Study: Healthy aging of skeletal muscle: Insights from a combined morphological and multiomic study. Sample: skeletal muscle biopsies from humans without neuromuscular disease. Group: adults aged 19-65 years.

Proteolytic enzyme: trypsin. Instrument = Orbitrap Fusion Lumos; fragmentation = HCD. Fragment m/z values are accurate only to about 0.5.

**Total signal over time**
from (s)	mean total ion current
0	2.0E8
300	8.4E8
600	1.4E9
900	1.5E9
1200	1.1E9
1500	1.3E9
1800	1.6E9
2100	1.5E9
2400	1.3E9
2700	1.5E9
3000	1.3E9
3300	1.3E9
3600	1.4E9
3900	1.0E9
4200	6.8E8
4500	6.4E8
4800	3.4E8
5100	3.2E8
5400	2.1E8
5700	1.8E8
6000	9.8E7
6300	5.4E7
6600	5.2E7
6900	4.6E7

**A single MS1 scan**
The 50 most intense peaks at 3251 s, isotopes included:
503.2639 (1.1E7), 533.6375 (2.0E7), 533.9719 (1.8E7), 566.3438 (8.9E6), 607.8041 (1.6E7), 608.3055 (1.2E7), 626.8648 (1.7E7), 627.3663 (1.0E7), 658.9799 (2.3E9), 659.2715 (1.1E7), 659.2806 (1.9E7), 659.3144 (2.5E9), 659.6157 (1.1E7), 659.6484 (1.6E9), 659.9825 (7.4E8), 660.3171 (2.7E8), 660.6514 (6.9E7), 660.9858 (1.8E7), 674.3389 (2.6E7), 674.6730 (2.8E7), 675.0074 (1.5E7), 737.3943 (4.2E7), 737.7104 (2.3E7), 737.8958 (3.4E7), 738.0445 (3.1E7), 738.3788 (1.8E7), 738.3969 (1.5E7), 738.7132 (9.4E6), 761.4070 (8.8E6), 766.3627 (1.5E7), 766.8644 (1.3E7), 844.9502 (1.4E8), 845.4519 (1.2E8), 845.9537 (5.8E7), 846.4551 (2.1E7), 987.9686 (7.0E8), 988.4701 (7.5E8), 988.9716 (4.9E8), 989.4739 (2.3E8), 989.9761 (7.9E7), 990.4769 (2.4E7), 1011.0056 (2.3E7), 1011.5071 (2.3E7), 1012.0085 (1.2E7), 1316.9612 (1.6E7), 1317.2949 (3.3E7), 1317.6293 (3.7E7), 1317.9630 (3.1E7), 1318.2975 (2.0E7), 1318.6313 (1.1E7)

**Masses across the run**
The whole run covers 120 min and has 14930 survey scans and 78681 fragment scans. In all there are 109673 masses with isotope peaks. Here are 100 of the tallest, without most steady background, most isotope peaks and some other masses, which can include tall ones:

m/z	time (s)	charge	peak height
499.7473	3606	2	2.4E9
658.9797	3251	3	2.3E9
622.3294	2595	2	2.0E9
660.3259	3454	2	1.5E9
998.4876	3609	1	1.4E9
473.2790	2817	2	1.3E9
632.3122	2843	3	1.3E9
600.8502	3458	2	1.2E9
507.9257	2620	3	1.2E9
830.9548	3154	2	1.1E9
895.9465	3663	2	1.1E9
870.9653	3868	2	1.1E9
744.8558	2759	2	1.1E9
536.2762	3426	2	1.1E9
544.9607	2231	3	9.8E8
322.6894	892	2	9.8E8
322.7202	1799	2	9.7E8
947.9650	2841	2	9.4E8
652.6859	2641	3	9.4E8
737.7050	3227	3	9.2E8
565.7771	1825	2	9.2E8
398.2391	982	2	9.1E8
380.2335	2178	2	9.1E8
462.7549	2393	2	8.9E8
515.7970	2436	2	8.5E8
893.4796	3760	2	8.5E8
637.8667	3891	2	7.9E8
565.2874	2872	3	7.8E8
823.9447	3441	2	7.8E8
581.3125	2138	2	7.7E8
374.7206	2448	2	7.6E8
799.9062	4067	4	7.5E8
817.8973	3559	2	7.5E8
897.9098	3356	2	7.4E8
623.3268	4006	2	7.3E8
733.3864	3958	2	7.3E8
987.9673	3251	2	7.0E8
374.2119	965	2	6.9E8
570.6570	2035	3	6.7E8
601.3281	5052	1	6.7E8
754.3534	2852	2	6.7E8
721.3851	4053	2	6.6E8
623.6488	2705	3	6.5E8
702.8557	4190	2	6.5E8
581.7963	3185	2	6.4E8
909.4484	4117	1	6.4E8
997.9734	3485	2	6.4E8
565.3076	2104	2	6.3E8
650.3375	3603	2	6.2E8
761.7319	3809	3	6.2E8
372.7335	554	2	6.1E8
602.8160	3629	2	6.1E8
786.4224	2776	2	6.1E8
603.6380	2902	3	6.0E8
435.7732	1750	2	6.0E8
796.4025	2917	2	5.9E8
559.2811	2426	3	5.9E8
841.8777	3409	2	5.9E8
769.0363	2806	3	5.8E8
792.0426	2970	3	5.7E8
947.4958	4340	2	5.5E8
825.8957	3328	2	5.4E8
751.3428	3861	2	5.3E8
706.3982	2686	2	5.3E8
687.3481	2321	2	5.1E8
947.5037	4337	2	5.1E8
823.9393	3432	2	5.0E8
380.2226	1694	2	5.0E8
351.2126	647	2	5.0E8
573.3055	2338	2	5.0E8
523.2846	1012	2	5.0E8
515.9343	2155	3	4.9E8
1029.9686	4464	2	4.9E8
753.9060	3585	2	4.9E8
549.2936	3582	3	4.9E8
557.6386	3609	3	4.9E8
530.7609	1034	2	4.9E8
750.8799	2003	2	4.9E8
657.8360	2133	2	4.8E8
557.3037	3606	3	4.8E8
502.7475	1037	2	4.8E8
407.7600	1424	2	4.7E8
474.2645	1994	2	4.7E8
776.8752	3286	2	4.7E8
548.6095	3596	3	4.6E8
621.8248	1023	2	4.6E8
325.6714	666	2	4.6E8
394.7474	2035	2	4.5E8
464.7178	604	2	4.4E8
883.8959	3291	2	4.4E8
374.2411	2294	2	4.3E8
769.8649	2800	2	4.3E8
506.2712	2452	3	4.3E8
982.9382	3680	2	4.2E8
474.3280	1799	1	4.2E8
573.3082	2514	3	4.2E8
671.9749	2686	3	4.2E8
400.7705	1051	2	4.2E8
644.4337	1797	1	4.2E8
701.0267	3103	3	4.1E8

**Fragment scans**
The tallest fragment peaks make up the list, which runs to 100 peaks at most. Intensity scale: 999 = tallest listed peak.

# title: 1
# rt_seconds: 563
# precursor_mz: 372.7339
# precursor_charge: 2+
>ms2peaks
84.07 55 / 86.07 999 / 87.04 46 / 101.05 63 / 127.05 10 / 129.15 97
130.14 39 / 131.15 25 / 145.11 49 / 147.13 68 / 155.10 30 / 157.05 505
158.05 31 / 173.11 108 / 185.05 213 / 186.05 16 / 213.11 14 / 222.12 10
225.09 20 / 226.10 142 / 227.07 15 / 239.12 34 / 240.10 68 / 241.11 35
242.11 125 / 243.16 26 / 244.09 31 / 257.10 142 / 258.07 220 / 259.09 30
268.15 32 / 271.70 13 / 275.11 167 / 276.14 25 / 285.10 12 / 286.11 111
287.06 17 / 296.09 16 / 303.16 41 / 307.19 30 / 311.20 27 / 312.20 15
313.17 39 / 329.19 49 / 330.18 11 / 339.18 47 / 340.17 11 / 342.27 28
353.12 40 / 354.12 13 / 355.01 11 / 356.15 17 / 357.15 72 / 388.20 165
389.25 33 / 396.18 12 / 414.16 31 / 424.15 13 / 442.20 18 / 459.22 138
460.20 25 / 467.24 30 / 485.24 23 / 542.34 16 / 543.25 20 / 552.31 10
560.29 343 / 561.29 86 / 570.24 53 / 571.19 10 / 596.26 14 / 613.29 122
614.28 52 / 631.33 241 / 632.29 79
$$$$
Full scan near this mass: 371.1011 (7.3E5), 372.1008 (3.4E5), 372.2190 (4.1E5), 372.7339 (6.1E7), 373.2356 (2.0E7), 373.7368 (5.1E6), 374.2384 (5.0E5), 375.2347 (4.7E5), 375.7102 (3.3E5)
Assigned peaks: 147.13 (y1), 157.05 (a2), 185.05 (b2), 257.10 (y2-18), 258.07 (a3 or y2-17), 268.15 (b3-18), 275.11 (y2), 286.11 (b3), 329.19 (a4), 339.18 (b4-18), 357.15 (b4), 388.20 (y3), 389.25 (y3 M+1), 459.22 (y4), 460.20 (y4 M+1), 543.25 (y5-17), 560.29 (y5), 561.29 (y5 M+1), 613.29 (y6-18), 631.33 (y6), 632.29 (y6 M+1)
Best match: LATALQK - 99%

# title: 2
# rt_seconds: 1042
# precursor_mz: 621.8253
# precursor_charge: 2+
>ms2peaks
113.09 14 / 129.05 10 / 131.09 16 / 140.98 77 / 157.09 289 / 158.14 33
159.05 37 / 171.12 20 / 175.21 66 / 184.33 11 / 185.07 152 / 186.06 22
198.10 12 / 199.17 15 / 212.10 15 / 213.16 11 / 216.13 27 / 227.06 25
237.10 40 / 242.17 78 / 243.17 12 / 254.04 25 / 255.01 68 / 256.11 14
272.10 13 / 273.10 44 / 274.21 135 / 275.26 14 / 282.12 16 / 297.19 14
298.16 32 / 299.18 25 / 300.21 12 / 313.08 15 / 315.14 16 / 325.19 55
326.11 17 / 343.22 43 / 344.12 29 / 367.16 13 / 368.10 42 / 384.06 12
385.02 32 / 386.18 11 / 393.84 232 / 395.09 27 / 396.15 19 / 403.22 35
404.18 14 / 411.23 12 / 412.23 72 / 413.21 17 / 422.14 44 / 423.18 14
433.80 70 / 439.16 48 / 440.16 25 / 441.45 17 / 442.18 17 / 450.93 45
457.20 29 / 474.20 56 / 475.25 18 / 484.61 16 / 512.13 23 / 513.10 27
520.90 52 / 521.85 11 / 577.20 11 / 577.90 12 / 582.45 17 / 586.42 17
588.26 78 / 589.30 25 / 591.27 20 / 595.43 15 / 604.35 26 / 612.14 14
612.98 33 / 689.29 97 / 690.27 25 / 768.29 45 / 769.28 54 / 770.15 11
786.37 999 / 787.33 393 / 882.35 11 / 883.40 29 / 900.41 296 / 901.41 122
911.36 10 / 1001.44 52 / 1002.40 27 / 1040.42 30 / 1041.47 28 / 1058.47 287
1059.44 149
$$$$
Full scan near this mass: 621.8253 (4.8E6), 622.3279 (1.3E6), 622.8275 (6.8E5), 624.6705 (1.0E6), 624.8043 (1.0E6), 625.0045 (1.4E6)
Assigned peaks: 157.09 (a2 or y1-18), 175.21 (y1), 185.07 (b2), 242.17 (b3), 274.21 (y2), 325.19 (b4-18), 343.22 (b4), 393.84 (y7^2), 403.22 (y3), 439.16 (b5-18), 474.20 (y4), 475.25 (y4 M+1), 588.26 (y5), 589.30 (y5 M+1), 689.29 (y6), 690.27 (y6 M+1), 768.29 (y7-18), 786.37 (y7), 787.33 (y7 M+1), 883.40 (y8-17), 900.41 (y8), 901.41 (y8 M+1), 1001.44 (y9), 1002.40 (y9 M+1), 1058.47 (y10), 1059.44 (y10 M+1)
Best match: ALGTNPTNAEVR - 99%

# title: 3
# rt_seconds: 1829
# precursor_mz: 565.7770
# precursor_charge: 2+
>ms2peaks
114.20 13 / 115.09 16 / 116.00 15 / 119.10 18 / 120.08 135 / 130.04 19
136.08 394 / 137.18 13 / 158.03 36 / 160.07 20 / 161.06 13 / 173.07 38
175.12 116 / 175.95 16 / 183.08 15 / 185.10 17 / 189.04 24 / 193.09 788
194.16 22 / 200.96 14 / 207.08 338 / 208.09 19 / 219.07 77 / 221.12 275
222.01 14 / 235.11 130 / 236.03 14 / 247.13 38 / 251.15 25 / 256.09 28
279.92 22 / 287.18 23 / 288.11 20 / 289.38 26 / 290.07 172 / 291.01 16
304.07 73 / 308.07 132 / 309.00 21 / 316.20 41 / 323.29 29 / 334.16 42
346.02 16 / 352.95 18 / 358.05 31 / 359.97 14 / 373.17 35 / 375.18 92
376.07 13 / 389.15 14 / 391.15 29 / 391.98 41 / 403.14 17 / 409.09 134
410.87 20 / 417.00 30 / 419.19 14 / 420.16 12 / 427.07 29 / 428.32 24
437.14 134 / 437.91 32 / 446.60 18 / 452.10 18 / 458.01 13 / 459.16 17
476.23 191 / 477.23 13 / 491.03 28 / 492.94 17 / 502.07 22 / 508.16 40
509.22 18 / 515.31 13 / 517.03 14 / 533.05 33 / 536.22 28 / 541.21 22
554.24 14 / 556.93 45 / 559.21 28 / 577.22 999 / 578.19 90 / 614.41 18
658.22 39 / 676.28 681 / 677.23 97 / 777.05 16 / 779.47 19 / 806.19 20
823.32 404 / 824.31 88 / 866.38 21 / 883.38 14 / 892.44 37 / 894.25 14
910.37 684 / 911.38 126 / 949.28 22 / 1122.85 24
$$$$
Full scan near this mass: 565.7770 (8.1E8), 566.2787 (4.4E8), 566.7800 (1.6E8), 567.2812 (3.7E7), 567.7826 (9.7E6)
Assigned peaks: 120.08 (imm(F)), 136.08 (imm(Y)), 158.03 (y1-17), 175.12 (y1), 193.09 (a2), 221.12 (b2), 290.07 (b3-18), 304.07 (y2), 308.07 (b3), 358.05 (y3-17), 375.18 (y3), 376.07 (y3 M+1), 427.07 (a4), 437.14 (b4-18), 476.23 (y4), 477.23 (y4 M+1), 536.22 (b5-18), 559.21 (y5-18), 577.22 (y5), 578.19 (y5 M+1), 658.22 (y6-18), 676.28 (y6), 677.23 (y6 M+1), 823.32 (y7), 824.31 (y7 M+1), 892.44 (y8-18), 910.37 (y8), 911.38 (y8 M+1)
Best match: GYSFVTTAER - 99%

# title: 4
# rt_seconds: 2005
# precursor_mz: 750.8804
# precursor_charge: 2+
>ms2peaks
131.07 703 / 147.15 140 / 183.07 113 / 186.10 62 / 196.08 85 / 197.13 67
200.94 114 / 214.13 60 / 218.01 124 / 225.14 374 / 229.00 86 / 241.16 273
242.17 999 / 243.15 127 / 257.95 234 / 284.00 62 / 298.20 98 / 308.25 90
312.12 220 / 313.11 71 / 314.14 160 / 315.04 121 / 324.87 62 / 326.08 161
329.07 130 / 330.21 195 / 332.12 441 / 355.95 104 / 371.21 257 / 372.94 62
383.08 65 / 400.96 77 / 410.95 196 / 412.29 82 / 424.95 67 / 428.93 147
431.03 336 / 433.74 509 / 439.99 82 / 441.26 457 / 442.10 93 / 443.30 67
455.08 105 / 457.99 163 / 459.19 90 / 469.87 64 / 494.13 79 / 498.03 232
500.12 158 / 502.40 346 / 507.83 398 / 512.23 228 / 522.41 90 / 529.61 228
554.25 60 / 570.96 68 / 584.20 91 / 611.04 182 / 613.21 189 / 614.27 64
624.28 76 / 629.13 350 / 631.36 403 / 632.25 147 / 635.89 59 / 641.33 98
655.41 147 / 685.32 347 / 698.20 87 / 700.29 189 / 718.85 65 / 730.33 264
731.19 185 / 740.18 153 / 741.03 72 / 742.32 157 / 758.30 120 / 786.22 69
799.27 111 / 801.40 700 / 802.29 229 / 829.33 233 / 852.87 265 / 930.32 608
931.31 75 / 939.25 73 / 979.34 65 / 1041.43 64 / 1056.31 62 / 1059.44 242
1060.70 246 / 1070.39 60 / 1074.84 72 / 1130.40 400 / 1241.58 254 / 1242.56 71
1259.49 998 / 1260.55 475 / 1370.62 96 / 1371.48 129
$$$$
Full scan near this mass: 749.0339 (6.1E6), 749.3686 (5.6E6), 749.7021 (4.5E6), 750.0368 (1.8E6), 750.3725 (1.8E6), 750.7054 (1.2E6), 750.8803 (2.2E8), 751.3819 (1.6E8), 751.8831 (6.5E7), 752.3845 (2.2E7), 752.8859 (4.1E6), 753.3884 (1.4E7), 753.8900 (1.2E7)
Assigned peaks: 147.15 (y1), 214.13 (a2), 218.01 (y2), 225.14 (b2-17), 242.17 (b2), 314.14 (y3-18), 332.12 (y3), 371.21 (b3), 424.95 (b4-17), 431.03 (y4), 502.40 (y5), 554.25 (b5-17), 613.21 (y6-18), 631.36 (y6), 632.25 (y6 M+1), 700.29 (b6), 730.33 (y7), 801.40 (y8), 802.29 (y8 M+1), 930.32 (y9), 931.31 (y9 M+1), 1041.43 (y10-18), 1059.44 (y10), 1070.39 (b10), 1130.40 (y11), 1241.58 (y12-18), 1259.49 (y12), 1260.55 (y12 M+1), 1370.62 (y13-17)
Best match: LQEAEEAVEAVNAK - 99%

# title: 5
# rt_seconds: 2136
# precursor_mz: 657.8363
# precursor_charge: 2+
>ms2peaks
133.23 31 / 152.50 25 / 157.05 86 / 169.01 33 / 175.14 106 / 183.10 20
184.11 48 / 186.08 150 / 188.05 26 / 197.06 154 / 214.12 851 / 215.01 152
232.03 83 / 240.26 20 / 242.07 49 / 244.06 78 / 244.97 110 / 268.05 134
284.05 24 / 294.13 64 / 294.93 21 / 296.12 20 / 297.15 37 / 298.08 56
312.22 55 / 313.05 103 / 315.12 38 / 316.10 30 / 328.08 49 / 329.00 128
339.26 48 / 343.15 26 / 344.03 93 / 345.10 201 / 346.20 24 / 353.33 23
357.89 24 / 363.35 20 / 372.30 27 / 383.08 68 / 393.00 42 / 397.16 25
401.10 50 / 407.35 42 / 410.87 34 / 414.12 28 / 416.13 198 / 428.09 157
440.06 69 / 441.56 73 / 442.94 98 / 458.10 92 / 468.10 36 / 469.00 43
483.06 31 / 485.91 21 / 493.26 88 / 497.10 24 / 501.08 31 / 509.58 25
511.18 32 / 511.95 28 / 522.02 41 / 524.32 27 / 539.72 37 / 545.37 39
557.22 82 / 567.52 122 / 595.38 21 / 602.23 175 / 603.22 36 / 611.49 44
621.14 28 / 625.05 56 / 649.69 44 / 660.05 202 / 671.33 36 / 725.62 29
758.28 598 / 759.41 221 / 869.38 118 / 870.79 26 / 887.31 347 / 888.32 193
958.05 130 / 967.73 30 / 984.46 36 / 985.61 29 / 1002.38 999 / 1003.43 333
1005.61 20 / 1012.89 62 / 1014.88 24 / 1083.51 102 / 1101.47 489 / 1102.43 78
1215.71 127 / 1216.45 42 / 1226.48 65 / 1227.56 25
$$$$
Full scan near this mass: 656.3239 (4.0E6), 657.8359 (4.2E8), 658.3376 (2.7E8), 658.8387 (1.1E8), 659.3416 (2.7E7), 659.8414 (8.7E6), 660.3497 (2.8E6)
Assigned peaks: 157.05 (y1-18), 175.14 (y1), 186.08 (a2), 197.06 (b2-17), 214.12 (b2 or y2-18), 232.03 (y2), 313.05 (b3), 328.08 (y3-17), 345.10 (y3), 416.13 (y4), 428.09 (b4), 557.22 (b5), 602.23 (y6), 603.22 (y6 M+1), 758.28 (y8), 759.41 (y8 M+1), 869.38 (y9-18), 887.31 (y9), 888.32 (y9 M+1), 984.46 (y10-18), 1002.38 (y10), 1003.43 (y10 M+1), 1083.51 (b11), 1101.47 (y11), 1102.43 (y11 M+1)
Best match: VNVDEVGGEALGR - 99%

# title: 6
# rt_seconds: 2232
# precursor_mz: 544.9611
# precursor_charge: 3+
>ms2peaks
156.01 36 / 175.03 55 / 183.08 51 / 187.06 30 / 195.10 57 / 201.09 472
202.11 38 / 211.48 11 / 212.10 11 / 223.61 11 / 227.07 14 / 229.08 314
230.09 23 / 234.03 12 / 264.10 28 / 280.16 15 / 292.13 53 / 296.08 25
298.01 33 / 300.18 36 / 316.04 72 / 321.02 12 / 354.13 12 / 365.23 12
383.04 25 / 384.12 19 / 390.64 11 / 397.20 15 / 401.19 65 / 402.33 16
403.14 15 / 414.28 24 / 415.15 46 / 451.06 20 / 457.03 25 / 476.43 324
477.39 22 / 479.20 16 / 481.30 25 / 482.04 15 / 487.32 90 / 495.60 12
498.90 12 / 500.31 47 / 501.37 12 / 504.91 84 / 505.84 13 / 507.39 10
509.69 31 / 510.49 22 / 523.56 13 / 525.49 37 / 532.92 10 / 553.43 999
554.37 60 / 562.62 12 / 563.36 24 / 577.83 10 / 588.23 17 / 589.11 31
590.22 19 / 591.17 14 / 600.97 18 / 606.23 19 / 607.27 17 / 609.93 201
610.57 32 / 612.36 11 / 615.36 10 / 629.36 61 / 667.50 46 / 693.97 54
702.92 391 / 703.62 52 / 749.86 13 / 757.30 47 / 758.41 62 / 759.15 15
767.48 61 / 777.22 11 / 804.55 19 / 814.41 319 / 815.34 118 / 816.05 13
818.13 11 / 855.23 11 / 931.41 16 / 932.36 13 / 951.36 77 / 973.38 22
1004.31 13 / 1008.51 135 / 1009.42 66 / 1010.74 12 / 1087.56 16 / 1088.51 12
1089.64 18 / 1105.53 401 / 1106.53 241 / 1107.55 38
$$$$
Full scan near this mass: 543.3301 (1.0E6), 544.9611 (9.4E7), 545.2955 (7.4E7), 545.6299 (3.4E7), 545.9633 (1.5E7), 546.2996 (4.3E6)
Assigned peaks: 175.03 (y1), 201.09 (a2), 229.08 (b2), 300.18 (b3), 401.19 (y3), 402.33 (y3 M+1), 415.15 (b4), 476.43 (y8^2), 500.31 (y4), 501.37 (y4 M+1), 504.91 (y9^2), 553.43 (y10^2), 609.93 (y11^2), 629.36 (y5), 667.50 (y12^2), 702.92 (y13^2), 757.30 (y6), 767.48 (y14^2), 814.41 (y7), 815.34 (y7 M+1), 1008.51 (y9), 1009.42 (y9 M+1), 1105.53 (y10), 1106.53 (y10 M+1)
Best match: VEADIPGHGQEVLIR - 99%

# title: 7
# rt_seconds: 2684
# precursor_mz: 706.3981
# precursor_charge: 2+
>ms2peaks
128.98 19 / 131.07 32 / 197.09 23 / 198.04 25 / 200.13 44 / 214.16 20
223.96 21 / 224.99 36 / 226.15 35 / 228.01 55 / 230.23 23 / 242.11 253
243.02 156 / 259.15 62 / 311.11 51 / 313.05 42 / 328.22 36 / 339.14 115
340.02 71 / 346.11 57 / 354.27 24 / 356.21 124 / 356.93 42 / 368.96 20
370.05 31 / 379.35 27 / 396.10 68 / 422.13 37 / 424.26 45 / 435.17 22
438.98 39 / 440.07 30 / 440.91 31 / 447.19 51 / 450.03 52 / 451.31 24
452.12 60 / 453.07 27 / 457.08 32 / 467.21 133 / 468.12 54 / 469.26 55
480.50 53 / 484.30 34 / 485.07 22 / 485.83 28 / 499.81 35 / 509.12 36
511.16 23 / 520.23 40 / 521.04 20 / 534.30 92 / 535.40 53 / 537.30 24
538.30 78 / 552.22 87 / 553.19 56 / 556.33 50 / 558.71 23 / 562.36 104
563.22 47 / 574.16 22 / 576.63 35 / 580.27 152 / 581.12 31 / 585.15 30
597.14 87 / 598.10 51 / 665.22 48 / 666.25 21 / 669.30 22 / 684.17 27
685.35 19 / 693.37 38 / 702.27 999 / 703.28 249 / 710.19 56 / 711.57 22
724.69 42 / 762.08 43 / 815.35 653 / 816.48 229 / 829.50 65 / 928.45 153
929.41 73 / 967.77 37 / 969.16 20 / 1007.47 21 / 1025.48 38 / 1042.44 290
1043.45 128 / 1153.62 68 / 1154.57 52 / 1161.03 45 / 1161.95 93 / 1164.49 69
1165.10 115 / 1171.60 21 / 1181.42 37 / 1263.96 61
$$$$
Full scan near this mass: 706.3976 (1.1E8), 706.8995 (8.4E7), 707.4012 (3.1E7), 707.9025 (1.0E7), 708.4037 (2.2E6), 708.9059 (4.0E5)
Assigned peaks: 200.13 (y2-18), 214.16 (a3), 223.96 (b3-18), 242.11 (b3), 346.11 (y4), 370.05 (b4), 447.19 (y5), 467.21 (b5-17), 468.12 (b5-17 M+1), 484.30 (b5), 534.30 (y6), 580.27 (b6-17), 581.12 (b6-17 M+1), 597.14 (b6), 693.37 (b7-17), 702.27 (y8), 703.28 (y8 M+1), 710.19 (b7), 815.35 (y9), 816.48 (y9 M+1), 928.45 (y10), 929.41 (y10 M+1), 1025.48 (y11-17), 1042.44 (y11), 1043.45 (y11 M+1), 1153.62 (y12-17), 1154.57 (y12-17 M+1)
Best match: GALQNIIPASTGAAK - 99%

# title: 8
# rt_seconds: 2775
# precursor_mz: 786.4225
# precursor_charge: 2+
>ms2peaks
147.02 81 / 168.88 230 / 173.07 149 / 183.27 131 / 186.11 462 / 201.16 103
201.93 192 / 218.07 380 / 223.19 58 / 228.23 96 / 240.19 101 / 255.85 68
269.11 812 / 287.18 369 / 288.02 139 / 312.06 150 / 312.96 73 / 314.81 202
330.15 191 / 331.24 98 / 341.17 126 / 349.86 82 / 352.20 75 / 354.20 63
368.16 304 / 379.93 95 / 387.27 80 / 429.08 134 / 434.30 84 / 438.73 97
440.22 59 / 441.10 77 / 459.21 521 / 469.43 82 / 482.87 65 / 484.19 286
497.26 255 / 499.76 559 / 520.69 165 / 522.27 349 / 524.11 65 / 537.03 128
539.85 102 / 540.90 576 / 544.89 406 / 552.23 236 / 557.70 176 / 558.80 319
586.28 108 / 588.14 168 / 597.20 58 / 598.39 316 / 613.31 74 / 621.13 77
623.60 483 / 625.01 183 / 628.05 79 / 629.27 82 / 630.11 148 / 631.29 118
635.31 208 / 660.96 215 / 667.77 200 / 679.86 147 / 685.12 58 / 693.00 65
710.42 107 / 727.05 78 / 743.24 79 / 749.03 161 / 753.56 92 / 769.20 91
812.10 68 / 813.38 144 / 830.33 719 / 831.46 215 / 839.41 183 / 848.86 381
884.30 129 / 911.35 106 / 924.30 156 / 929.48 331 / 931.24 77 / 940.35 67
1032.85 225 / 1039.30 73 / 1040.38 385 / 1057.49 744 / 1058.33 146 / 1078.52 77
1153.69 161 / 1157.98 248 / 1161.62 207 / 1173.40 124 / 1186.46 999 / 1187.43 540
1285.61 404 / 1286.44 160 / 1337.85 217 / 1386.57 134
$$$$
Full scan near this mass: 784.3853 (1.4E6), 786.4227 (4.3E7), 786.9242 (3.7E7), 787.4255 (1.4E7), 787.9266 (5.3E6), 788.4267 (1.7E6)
Assigned peaks: 147.02 (y1), 168.88 (b2-17), 186.11 (b2), 218.07 (y2), 269.11 (b3-18), 287.18 (b3), 368.16 (b4-18), 441.10 (y5-18), 459.21 (y5), 497.26 (b5-18), 629.27 (y7), 743.24 (y8), 813.38 (y9-17), 830.33 (y9), 831.46 (y9 M+1), 929.48 (y10), 1057.49 (y11), 1058.33 (y11 M+1), 1186.46 (y12), 1187.43 (y12 M+1), 1285.61 (y13), 1286.44 (y13 M+1), 1386.57 (y14)
Best match: GQTVEQVSNAVGALAK - 99%

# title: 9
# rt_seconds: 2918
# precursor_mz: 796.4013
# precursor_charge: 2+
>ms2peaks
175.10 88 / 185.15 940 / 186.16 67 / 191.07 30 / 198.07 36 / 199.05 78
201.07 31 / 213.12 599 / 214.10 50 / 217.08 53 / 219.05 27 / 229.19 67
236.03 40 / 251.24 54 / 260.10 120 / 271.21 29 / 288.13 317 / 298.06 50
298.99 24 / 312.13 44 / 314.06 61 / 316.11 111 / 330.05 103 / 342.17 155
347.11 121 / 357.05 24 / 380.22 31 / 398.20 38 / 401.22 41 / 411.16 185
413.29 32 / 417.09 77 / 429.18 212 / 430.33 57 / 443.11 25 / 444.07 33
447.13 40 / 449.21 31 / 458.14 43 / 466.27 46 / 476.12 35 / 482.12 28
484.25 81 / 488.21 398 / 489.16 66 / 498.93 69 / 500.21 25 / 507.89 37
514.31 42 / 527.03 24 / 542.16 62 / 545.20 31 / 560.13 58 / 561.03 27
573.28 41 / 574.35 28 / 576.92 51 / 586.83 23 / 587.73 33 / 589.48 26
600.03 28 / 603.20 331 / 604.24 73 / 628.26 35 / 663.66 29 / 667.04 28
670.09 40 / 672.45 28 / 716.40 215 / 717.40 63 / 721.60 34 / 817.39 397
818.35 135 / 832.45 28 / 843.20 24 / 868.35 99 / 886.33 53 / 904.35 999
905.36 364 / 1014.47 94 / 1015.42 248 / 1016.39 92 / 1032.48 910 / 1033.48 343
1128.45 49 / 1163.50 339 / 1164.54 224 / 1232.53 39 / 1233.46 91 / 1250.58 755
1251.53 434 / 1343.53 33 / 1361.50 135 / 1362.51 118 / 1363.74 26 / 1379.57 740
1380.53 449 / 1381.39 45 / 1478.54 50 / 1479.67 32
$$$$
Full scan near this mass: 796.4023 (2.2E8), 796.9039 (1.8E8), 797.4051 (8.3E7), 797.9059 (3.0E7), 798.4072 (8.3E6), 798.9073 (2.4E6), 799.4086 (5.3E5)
Assigned peaks: 175.10 (y1), 185.15 (a2), 213.12 (b2), 271.21 (y2-17), 288.13 (y2), 342.17 (b3), 401.22 (a4), 411.16 (b4-18), 417.09 (y3), 429.18 (b4), 430.33 (b4 M+1), 488.21 (y4), 489.16 (y4 M+1), 542.16 (b5-18), 560.13 (b5), 561.03 (b5 M+1), 603.20 (y5), 604.24 (y5 M+1), 716.40 (y6), 717.40 (y6 M+1), 817.39 (y7), 818.35 (y7 M+1), 886.33 (y8-18), 904.35 (y8), 905.36 (y8 M+1), 1014.47 (y9-18), 1015.42 (y9-17), 1016.39 (y9-17 M+1), 1032.48 (y9), 1033.48 (y9 M+1), 1163.50 (y10), 1164.54 (y10 M+1), 1232.53 (y11-18), 1233.46 (y11-17), 1250.58 (y11), 1251.53 (y11 M+1), 1361.50 (y12-18), 1362.51 (y12-18 M+1), 1379.57 (y12), 1380.53 (y12 M+1)
Best match: IVESMQSTLDAEIR - 99%

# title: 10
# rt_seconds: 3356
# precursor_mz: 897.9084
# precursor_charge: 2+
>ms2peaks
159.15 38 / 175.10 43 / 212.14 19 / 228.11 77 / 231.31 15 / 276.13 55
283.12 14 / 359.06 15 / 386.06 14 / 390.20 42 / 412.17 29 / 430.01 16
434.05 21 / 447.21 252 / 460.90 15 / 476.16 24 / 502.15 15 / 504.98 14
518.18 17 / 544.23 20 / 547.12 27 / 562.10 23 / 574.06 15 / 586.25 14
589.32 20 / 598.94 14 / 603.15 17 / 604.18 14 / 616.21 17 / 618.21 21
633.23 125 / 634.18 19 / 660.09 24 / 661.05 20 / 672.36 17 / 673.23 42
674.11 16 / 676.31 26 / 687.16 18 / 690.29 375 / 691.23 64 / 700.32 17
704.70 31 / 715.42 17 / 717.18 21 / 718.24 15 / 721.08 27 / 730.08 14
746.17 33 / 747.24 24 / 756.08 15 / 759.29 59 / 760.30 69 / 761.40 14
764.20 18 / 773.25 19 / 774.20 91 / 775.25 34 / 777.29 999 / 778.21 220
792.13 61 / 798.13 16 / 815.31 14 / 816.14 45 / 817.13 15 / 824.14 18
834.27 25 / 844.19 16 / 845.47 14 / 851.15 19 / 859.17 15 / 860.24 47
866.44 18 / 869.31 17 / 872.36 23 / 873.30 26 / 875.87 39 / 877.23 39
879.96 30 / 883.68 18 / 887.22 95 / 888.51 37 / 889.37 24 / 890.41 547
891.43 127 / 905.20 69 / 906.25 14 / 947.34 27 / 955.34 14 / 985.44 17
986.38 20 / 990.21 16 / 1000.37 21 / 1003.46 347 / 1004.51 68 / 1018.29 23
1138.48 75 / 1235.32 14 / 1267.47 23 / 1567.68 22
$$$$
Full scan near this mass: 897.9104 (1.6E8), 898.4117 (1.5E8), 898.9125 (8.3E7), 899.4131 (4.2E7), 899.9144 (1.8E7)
Assigned peaks: 159.15 (b2), 175.10 (y1), 228.11 (y2-18), 390.20 (a5), 412.17 (y4-18), 544.23 (y11-18^2), 633.23 (b7), 634.18 (b7 M+1), 673.23 (b8-17), 674.11 (b8-17 M+1), 690.29 (b8), 691.23 (b8 M+1), 759.29 (y16-18^2), 872.36 (b10-18), 873.30 (b10-17), 890.41 (b10), 891.43 (b10 M+1)
Best match: TGTTGQSGAESGTTEPSAR - 90%

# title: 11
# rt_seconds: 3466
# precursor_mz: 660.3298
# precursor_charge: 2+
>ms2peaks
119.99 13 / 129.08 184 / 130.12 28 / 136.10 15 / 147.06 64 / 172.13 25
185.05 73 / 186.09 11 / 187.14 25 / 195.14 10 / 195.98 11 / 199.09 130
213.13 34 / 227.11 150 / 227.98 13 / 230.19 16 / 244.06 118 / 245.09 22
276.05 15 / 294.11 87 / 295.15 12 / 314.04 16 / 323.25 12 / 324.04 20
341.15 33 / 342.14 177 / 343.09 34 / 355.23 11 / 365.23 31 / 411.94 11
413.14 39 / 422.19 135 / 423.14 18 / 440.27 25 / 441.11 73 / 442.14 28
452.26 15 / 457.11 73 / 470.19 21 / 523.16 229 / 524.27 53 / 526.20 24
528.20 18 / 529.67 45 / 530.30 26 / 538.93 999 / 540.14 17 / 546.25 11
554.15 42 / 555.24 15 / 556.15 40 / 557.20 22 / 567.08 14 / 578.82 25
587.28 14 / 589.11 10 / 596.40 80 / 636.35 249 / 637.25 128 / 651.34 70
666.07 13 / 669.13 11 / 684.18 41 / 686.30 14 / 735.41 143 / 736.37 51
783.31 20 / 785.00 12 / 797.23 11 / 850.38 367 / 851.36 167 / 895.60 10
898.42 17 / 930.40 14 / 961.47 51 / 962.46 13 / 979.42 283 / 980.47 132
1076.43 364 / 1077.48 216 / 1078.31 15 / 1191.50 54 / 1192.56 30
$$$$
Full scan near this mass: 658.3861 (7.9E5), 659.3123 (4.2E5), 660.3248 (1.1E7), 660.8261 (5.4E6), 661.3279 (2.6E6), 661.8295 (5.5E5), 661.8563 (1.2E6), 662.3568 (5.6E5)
Assigned peaks: 129.08 (b2 or y1-18), 147.06 (y1), 244.06 (b3), 294.11 (y2), 341.15 (b4), 365.23 (y3), 422.19 (y4), 423.14 (y4 M+1), 470.19 (b5), 523.16 (y5), 524.27 (y5 M+1), 538.93 (y10^2), 596.40 (y11^2), 636.35 (y6), 637.25 (y6 M+1), 651.34 (precursor-18^2), 684.18 (b7), 735.41 (y7), 736.37 (y7 M+1), 850.38 (y8), 851.36 (y8 M+1), 961.47 (y9-18), 979.42 (y9), 980.47 (y9 M+1), 1076.43 (y10), 1077.48 (y10 M+1), 1191.50 (y11), 1192.56 (y11 M+1)
Best match: GADPEDVITGAFK - 99%

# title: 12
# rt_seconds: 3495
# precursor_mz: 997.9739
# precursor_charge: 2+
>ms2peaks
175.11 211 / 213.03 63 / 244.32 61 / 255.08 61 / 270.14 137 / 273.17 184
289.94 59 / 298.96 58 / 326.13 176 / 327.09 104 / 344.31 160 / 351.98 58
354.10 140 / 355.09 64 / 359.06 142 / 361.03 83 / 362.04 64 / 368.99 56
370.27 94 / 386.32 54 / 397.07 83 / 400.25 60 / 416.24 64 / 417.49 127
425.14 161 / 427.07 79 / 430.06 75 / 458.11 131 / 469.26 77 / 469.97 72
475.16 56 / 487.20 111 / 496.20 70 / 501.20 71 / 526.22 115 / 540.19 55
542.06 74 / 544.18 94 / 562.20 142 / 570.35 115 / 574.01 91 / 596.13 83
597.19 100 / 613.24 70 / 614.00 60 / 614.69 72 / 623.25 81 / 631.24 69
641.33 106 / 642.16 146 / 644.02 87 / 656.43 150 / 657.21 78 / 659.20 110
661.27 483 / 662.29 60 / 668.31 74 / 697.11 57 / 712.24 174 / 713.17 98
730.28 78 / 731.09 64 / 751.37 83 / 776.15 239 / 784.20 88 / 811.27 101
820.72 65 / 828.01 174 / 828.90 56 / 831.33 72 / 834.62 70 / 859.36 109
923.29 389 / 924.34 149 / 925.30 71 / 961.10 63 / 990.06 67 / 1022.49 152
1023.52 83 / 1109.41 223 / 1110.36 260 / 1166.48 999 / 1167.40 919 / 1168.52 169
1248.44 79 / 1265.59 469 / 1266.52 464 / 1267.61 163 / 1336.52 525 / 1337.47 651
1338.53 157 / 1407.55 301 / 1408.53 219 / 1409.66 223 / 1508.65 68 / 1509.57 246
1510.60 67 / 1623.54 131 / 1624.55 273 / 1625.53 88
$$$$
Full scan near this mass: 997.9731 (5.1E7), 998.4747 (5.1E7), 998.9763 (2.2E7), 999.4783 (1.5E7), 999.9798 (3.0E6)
Assigned peaks: 175.11 (y1), 255.08 (b4-18), 273.17 (b4), 289.94 (y2), 354.10 (b5-18), 361.03 (y3), 458.11 (y4-17), 469.26 (b6-18), 475.16 (y4), 487.20 (b6), 544.18 (y5-18), 562.20 (y5), 570.35 (b7-18), 631.24 (a8), 641.33 (b8-18), 659.20 (b8), 661.27 (y6), 662.29 (y6 M+1), 712.24 (b9-18), 713.17 (b9-18 M+1), 730.28 (b9), 776.15 (y7), 811.27 (b10-18), 923.29 (y8), 924.34 (y8 M+1), 1022.49 (y9), 1023.52 (y9 M+1), 1109.41 (y10), 1166.48 (y11), 1167.40 (y11 M+1), 1248.44 (y12-17), 1265.59 (y12), 1266.52 (y12 M+1), 1336.52 (y13), 1407.55 (y14), 1408.53 (y14 M+1), 1508.65 (y15), 1623.54 (y16)
Best match: GTGGVDTAAVGSVFDVSNADR - 99%

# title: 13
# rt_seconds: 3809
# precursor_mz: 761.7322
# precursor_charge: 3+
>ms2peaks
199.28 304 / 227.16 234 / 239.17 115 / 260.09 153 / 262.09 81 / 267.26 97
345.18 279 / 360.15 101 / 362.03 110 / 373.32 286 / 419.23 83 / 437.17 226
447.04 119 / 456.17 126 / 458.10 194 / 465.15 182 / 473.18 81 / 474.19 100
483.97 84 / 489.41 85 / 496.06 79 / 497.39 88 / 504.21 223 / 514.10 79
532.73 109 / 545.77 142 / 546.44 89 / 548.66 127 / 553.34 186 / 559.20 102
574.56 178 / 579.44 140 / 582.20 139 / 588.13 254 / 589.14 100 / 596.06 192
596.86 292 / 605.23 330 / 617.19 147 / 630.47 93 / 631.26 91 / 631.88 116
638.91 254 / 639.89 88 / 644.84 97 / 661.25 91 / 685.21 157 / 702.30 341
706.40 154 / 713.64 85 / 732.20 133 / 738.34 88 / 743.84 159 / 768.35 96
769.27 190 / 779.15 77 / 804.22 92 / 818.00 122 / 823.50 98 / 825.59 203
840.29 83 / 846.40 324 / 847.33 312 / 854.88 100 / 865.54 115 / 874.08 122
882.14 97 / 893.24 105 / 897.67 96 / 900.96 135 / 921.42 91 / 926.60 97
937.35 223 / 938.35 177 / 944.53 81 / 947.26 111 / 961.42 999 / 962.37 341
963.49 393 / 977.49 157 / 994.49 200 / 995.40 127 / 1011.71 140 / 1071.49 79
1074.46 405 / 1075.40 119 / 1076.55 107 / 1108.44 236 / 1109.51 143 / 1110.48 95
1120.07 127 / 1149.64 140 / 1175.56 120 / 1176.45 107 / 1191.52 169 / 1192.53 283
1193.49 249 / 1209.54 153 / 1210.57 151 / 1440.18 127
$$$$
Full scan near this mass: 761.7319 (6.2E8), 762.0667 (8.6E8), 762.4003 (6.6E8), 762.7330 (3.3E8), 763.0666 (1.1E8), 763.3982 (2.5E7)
Assigned peaks: 199.28 (a2), 227.16 (b2), 260.09 (y2), 373.32 (y3), 437.17 (a4), 465.15 (b4), 504.21 (y4), 605.23 (b11^2), 617.19 (y5), 846.40 (y7), 937.35 (b8), 961.42 (y8), 962.37 (y8 M+1), 994.49 (b9), 995.40 (b9 M+1), 1074.46 (y9), 1075.40 (y9 M+1), 1108.44 (b10), 1109.51 (b10 M+1), 1175.56 (y10), 1176.45 (y10 M+1), 1191.52 (b11-18), 1209.54 (b11)
Best match: IITHPNFNGNTLDNDIMLIK - 99%

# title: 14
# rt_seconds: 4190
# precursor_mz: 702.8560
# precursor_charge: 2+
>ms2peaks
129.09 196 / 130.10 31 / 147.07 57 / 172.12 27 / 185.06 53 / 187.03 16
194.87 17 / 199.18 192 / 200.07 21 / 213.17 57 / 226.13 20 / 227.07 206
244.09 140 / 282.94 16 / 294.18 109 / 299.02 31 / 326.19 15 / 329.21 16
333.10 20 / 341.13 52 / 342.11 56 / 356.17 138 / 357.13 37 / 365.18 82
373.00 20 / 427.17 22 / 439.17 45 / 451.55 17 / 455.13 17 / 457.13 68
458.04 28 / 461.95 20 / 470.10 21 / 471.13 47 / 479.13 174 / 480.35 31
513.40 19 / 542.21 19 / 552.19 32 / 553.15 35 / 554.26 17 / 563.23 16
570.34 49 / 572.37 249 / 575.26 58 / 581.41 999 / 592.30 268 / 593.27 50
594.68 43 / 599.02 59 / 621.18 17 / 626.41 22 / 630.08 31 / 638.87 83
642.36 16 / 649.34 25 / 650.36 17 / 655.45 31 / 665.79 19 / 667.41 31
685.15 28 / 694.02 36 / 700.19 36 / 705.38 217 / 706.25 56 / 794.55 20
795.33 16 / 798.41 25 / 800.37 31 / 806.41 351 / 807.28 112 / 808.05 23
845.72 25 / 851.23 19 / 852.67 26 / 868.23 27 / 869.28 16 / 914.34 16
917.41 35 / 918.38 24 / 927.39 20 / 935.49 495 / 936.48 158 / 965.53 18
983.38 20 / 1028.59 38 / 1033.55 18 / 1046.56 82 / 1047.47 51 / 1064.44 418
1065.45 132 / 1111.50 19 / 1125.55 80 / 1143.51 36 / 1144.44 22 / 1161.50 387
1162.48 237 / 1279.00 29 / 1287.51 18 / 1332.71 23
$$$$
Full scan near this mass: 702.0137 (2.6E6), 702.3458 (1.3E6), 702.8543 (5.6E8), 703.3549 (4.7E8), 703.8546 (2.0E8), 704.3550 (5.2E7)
Assigned peaks: 129.09 (b2 or y1-18), 147.07 (y1), 226.13 (b3-18), 227.07 (b3-17), 244.09 (b3), 294.18 (y2), 341.13 (b4), 365.18 (y3), 470.10 (b5), 479.13 (y4), 572.37 (y10-18^2), 575.26 (y5-17), 581.41 (y10^2), 592.30 (y5), 593.27 (y5 M+1), 638.87 (y11^2), 700.19 (b7), 705.38 (y6), 706.25 (y6 M+1), 806.41 (y7), 807.28 (y7 M+1), 917.41 (y8-18), 935.49 (y8), 936.48 (y8 M+1), 1046.56 (y9-18), 1064.44 (y9), 1065.45 (y9 M+1), 1111.50 (b11), 1143.51 (y10-18), 1144.44 (y10-18 M+1), 1161.50 (y10), 1162.48 (y10 M+1)
Best match: GADPEETILNAFK - 99%

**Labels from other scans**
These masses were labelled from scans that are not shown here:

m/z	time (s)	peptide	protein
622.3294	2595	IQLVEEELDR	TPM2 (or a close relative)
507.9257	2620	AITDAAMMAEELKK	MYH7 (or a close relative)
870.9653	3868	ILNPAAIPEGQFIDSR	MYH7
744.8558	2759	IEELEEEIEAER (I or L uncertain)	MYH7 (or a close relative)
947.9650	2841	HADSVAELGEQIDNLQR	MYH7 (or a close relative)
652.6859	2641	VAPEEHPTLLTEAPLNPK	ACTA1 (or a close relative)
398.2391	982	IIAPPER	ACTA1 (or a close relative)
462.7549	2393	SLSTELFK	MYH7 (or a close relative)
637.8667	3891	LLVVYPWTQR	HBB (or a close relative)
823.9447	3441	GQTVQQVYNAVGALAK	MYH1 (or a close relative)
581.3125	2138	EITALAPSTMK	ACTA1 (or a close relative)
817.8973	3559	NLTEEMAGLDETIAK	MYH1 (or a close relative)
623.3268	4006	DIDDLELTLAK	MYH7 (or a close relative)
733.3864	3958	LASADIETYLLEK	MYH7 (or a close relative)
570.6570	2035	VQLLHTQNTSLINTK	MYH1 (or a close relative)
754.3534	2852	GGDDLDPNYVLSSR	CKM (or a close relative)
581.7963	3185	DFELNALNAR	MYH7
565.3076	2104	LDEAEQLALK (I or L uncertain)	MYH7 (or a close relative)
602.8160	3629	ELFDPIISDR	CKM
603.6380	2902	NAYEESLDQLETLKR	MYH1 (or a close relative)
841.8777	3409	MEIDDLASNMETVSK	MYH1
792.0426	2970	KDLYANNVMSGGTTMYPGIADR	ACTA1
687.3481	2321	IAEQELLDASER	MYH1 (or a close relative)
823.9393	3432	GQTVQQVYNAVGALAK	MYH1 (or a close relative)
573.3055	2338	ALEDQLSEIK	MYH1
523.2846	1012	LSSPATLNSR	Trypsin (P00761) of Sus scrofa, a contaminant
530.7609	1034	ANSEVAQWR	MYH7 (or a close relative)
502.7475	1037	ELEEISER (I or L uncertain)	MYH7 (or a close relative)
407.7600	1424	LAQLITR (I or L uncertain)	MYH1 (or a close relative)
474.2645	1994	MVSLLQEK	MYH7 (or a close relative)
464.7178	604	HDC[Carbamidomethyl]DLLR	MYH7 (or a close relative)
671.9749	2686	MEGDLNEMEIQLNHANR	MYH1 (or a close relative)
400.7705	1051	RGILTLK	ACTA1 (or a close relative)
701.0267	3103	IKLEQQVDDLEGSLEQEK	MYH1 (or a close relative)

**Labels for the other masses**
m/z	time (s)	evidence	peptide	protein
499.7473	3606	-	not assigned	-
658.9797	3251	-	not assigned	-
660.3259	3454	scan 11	GADPEDVITGAFK	MYL11
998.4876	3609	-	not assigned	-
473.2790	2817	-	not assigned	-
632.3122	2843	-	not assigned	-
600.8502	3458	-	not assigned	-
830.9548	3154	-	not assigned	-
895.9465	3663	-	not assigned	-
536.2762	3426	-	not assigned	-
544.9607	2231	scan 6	VEADIPGHGQEVLIR	MB
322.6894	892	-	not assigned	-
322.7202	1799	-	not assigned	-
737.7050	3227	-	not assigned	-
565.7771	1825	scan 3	GYSFVTTAER	ACTA1 (or a close relative)
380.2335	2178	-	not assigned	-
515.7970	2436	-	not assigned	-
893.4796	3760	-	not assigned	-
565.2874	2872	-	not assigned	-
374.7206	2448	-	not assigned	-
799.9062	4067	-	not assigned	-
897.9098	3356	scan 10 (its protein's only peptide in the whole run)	TGTTGQSGAESGTTEPSAR	MUC19 (rests on one peptide)
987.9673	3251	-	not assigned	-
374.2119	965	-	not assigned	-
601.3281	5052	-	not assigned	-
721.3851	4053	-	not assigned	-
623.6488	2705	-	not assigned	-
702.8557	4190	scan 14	GADPEETILNAFK	MYL2
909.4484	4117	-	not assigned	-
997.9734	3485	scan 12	GTGGVDTAAVGSVFDVSNADR	CKM
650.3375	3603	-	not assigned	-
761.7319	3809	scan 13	IITHPNFNGNTLDNDIMLIK	Trypsin (P00761) of Sus scrofa, a contaminant
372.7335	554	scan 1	LATALQK	TPM2 (or a close relative)
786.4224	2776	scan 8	GQTVEQVSNAVGALAK	MYH2
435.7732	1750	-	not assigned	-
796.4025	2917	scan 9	IVESMQSTLDAEIR	MYH1 (or a close relative)
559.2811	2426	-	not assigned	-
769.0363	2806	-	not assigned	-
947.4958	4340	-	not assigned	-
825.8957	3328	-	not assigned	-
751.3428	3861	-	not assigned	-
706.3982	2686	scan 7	GALQNIIPASTGAAK	GAPDH
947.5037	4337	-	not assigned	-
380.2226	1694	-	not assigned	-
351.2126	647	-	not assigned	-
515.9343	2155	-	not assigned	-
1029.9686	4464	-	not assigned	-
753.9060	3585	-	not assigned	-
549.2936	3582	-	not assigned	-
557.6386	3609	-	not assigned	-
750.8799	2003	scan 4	LQEAEEAVEAVNAK	MYH7
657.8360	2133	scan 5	VNVDEVGGEALGR	HBB (or a close relative)
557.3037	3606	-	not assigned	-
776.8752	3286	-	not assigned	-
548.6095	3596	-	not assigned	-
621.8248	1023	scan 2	ALGTNPTNAEVR	MYL1
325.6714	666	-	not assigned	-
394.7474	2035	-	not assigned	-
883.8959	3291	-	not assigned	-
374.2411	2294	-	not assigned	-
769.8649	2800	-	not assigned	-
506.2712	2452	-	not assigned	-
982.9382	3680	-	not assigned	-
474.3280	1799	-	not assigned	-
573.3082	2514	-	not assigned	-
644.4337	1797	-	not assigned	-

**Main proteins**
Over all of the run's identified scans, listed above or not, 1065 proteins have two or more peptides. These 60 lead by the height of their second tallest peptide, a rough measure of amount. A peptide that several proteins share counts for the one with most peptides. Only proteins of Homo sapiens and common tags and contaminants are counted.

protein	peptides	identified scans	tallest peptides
Myosin-7 (MYH7, P12883)	361	1772	1.2E9 1.1E9 1.1E9
Actin, alpha skeletal muscle (ACTA1, P68133)	113	1129	1.1E9 1.0E9 9.9E8
Trypsin (P00761, Sus scrofa), a common contaminant	20	109	9.2E8 8.5E8 6.2E8
Myosin-1 (MYH1, P12882)	257	1271	7.8E8 7.5E8 7.4E8
Creatine kinase M-type (CKM, P06732)	44	195	6.7E8 6.4E8 6.1E8
Tropomyosin beta chain (TPM2, P07951)	54	270	2.0E9 6.1E8 3.2E8
Hemoglobin subunit beta (HBB, P68871)	33	256	7.9E8 5.7E8 4.8E8
Glyceraldehyde-3-phosphate dehydrogenase (GAPDH, P04406)	48	210	5.3E8 5.0E8 2.3E8
Myosin-2 (MYH2, Q9UKX2)	86	524	6.1E8 4.6E8 3.4E8
Myosin light chain 1/3, skeletal muscle isoform (MYL1, P05976)	49	217	8.4E8 4.6E8 3.8E8
Alpha-actinin-2 (ACTN2, P35609)	114	456	4.1E8 3.7E8 2.8E8
Myosin regulatory light chain 11 (MYL11, Q96A32)	44	210	1.5E9 3.7E8 3.5E8
Tropomyosin alpha-1 chain (TPM1, P09493)	32	133	4.0E8 3.7E8 2.3E8
Myosin regulatory light chain 2, ventricular/cardiac muscle isoform (MYL2, P10916)	47	209	6.5E8 3.6E8 3.6E8
Hemoglobin subunit alpha (HBA1, P69905)	27	190	4.8E8 2.6E8 2.4E8
Collagen alpha-1(I) chain (COL1A1, P02452)	40	99	2.5E8 2.5E8 2.2E8
Myosin light chain 3 (MYL3, P08590)	41	229	3.6E8 2.4E8 1.9E8
Isoform 1 of Four and a half LIM domains protein 1 (FHL1, Q13642-1) (or a close relative)	22	62	2.7E8 2.4E8 1.8E8
Troponin I, slow skeletal muscle (TNNI1, P19237)	17	40	3.2E8 2.3E8 1.1E8
Sarcoplasmic/endoplasmic reticulum calcium ATPase 1 (ATP2A1, O14983)	64	229	2.2E8 2.2E8 1.4E8
Carbonic anhydrase 3 (CA3, P07451)	31	107	2.3E8 2.1E8 2.1E8
Fructose-bisphosphate aldolase A (ALDOA, P04075)	47	185	4.1E8 2.0E8 1.8E8
Troponin T, slow skeletal muscle (TNNT1, P13805)	29	77	2.0E8 1.9E8 3.6E7
Myosin-binding protein C, slow-type (MYBPC1, Q00872)	95	254	2.5E8 1.8E8 1.4E8
Troponin T, fast skeletal muscle (TNNT3, P45378)	34	190	1.9E8 1.8E8 1.7E8
Albumin (ALB, P02768)	49	133	3.0E8 1.8E8 1.1E8
Myoglobin (MB, P02144)	36	235	9.8E8 1.7E8 1.7E8
Tropomyosin alpha-3 chain (TPM3, P06753)	23	91	2.0E8 1.6E8 1.5E8
Glycogen phosphorylase, muscle form (PYGM, P11217)	78	198	1.6E8 1.5E8 1.4E8
Collagen alpha-1(III) chain (COL3A1, P02461)	29	74	2.3E8 1.5E8 1.1E8
Collagen alpha-2(I) chain (COL1A2, P08123)	27	51	1.2E8 1.2E8 1.2E8
Troponin I, fast skeletal muscle (TNNI2, P48788)	13	28	1.8E8 1.2E8 5.9E7
Titin (TTN, Q8WZ42)	2054	4044	1.7E8 1.1E8 9.3E7
Nebulin (NEB, P20929)	440	727	1.2E8 1.1E8 9.2E7
ADP/ATP translocase 1 (SLC25A4, P12235)	22	76	1.3E8 9.0E7 8.5E7
Calsequestrin-1 (CASQ1, P31415)	38	104	1.3E8 8.5E7 7.8E7
Beta-enolase (ENO3, P13929)	40	121	9.7E7 8.1E7 6.8E7
Heat shock protein beta-1 (HSPB1, P04792)	20	51	1.8E8 7.4E7 7.2E7
Myomesin-2 (MYOM2, P54296)	98	216	7.8E7 7.3E7 5.8E7
Alpha-crystallin B chain (CRYAB, P02511)	17	52	9.3E7 7.0E7 6.4E7
LIM domain-binding protein 3 (LDB3, O75112)	27	64	2.3E8 6.2E7 5.1E7
L-lactate dehydrogenase A chain (LDHA, P00338)	29	78	1.5E8 5.9E7 5.7E7
Desmin (DES, P17661)	43	98	7.5E7 5.6E7 4.7E7
Histone H2AX (H2AX, P16104) (or a close relative)	8	14	6.0E7 5.5E7 1.1E6
Pyruvate kinase PKM (PKM, P14618)	48	102	1.4E8 5.4E7 4.2E7
Myosin light chain 6B (MYL6B, P14649)	20	46	5.5E7 5.4E7 2.3E7
Histone H2B type 3-B (H2BC26, Q8N257) (or a close relative)	5	17	8.9E7 5.1E7 1.7E7
ATP synthase F(1) complex subunit beta, mitochondrial (ATP5F1B, P06576)	34	115	4.9E7 4.8E7 3.8E7
Histone H4 (H4C1, P62805)	9	23	5.9E7 4.6E7 2.2E7
Fatty acid-binding protein, heart (FABP3, P05413)	12	29	4.5E7 4.4E7 3.9E7
Filamin-C (FLNC, Q14315)	167	324	4.5E7 4.3E7 3.9E7
Adenylate kinase isoenzyme 1 (AK1, P00568)	20	40	5.2E7 4.3E7 3.3E7
Sarcoplasmic/endoplasmic reticulum calcium ATPase 2 (ATP2A2, P16615)	35	93	4.7E7 4.2E7 3.9E7
ATP synthase F(1) complex subunit alpha, mitochondrial (ATP5F1A, P25705)	30	70	8.6E7 4.2E7 3.9E7
Myozenin-1 (MYOZ1, Q9NP98)	23	63	5.3E7 4.2E7 2.6E7
Triosephosphate isomerase (TPI1, P60174)	25	67	4.8E7 4.0E7 3.6E7
Isoform 2 of LIM domain-binding protein 3 (LDB3, O75112-2)	4	10	5.4E7 3.9E7 6.5E6
Myomesin-1 (MYOM1, P52179)	107	172	3.6E7 3.3E7 2.9E7
Aspartate aminotransferase, mitochondrial (GOT2, P00505)	25	38	3.7E7 3.3E7 1.9E7
Cytochrome c oxidase subunit 4 isoform 1, mitochondrial (COX4I1, P13073)	11	14	3.3E7 3.2E7 1.9E7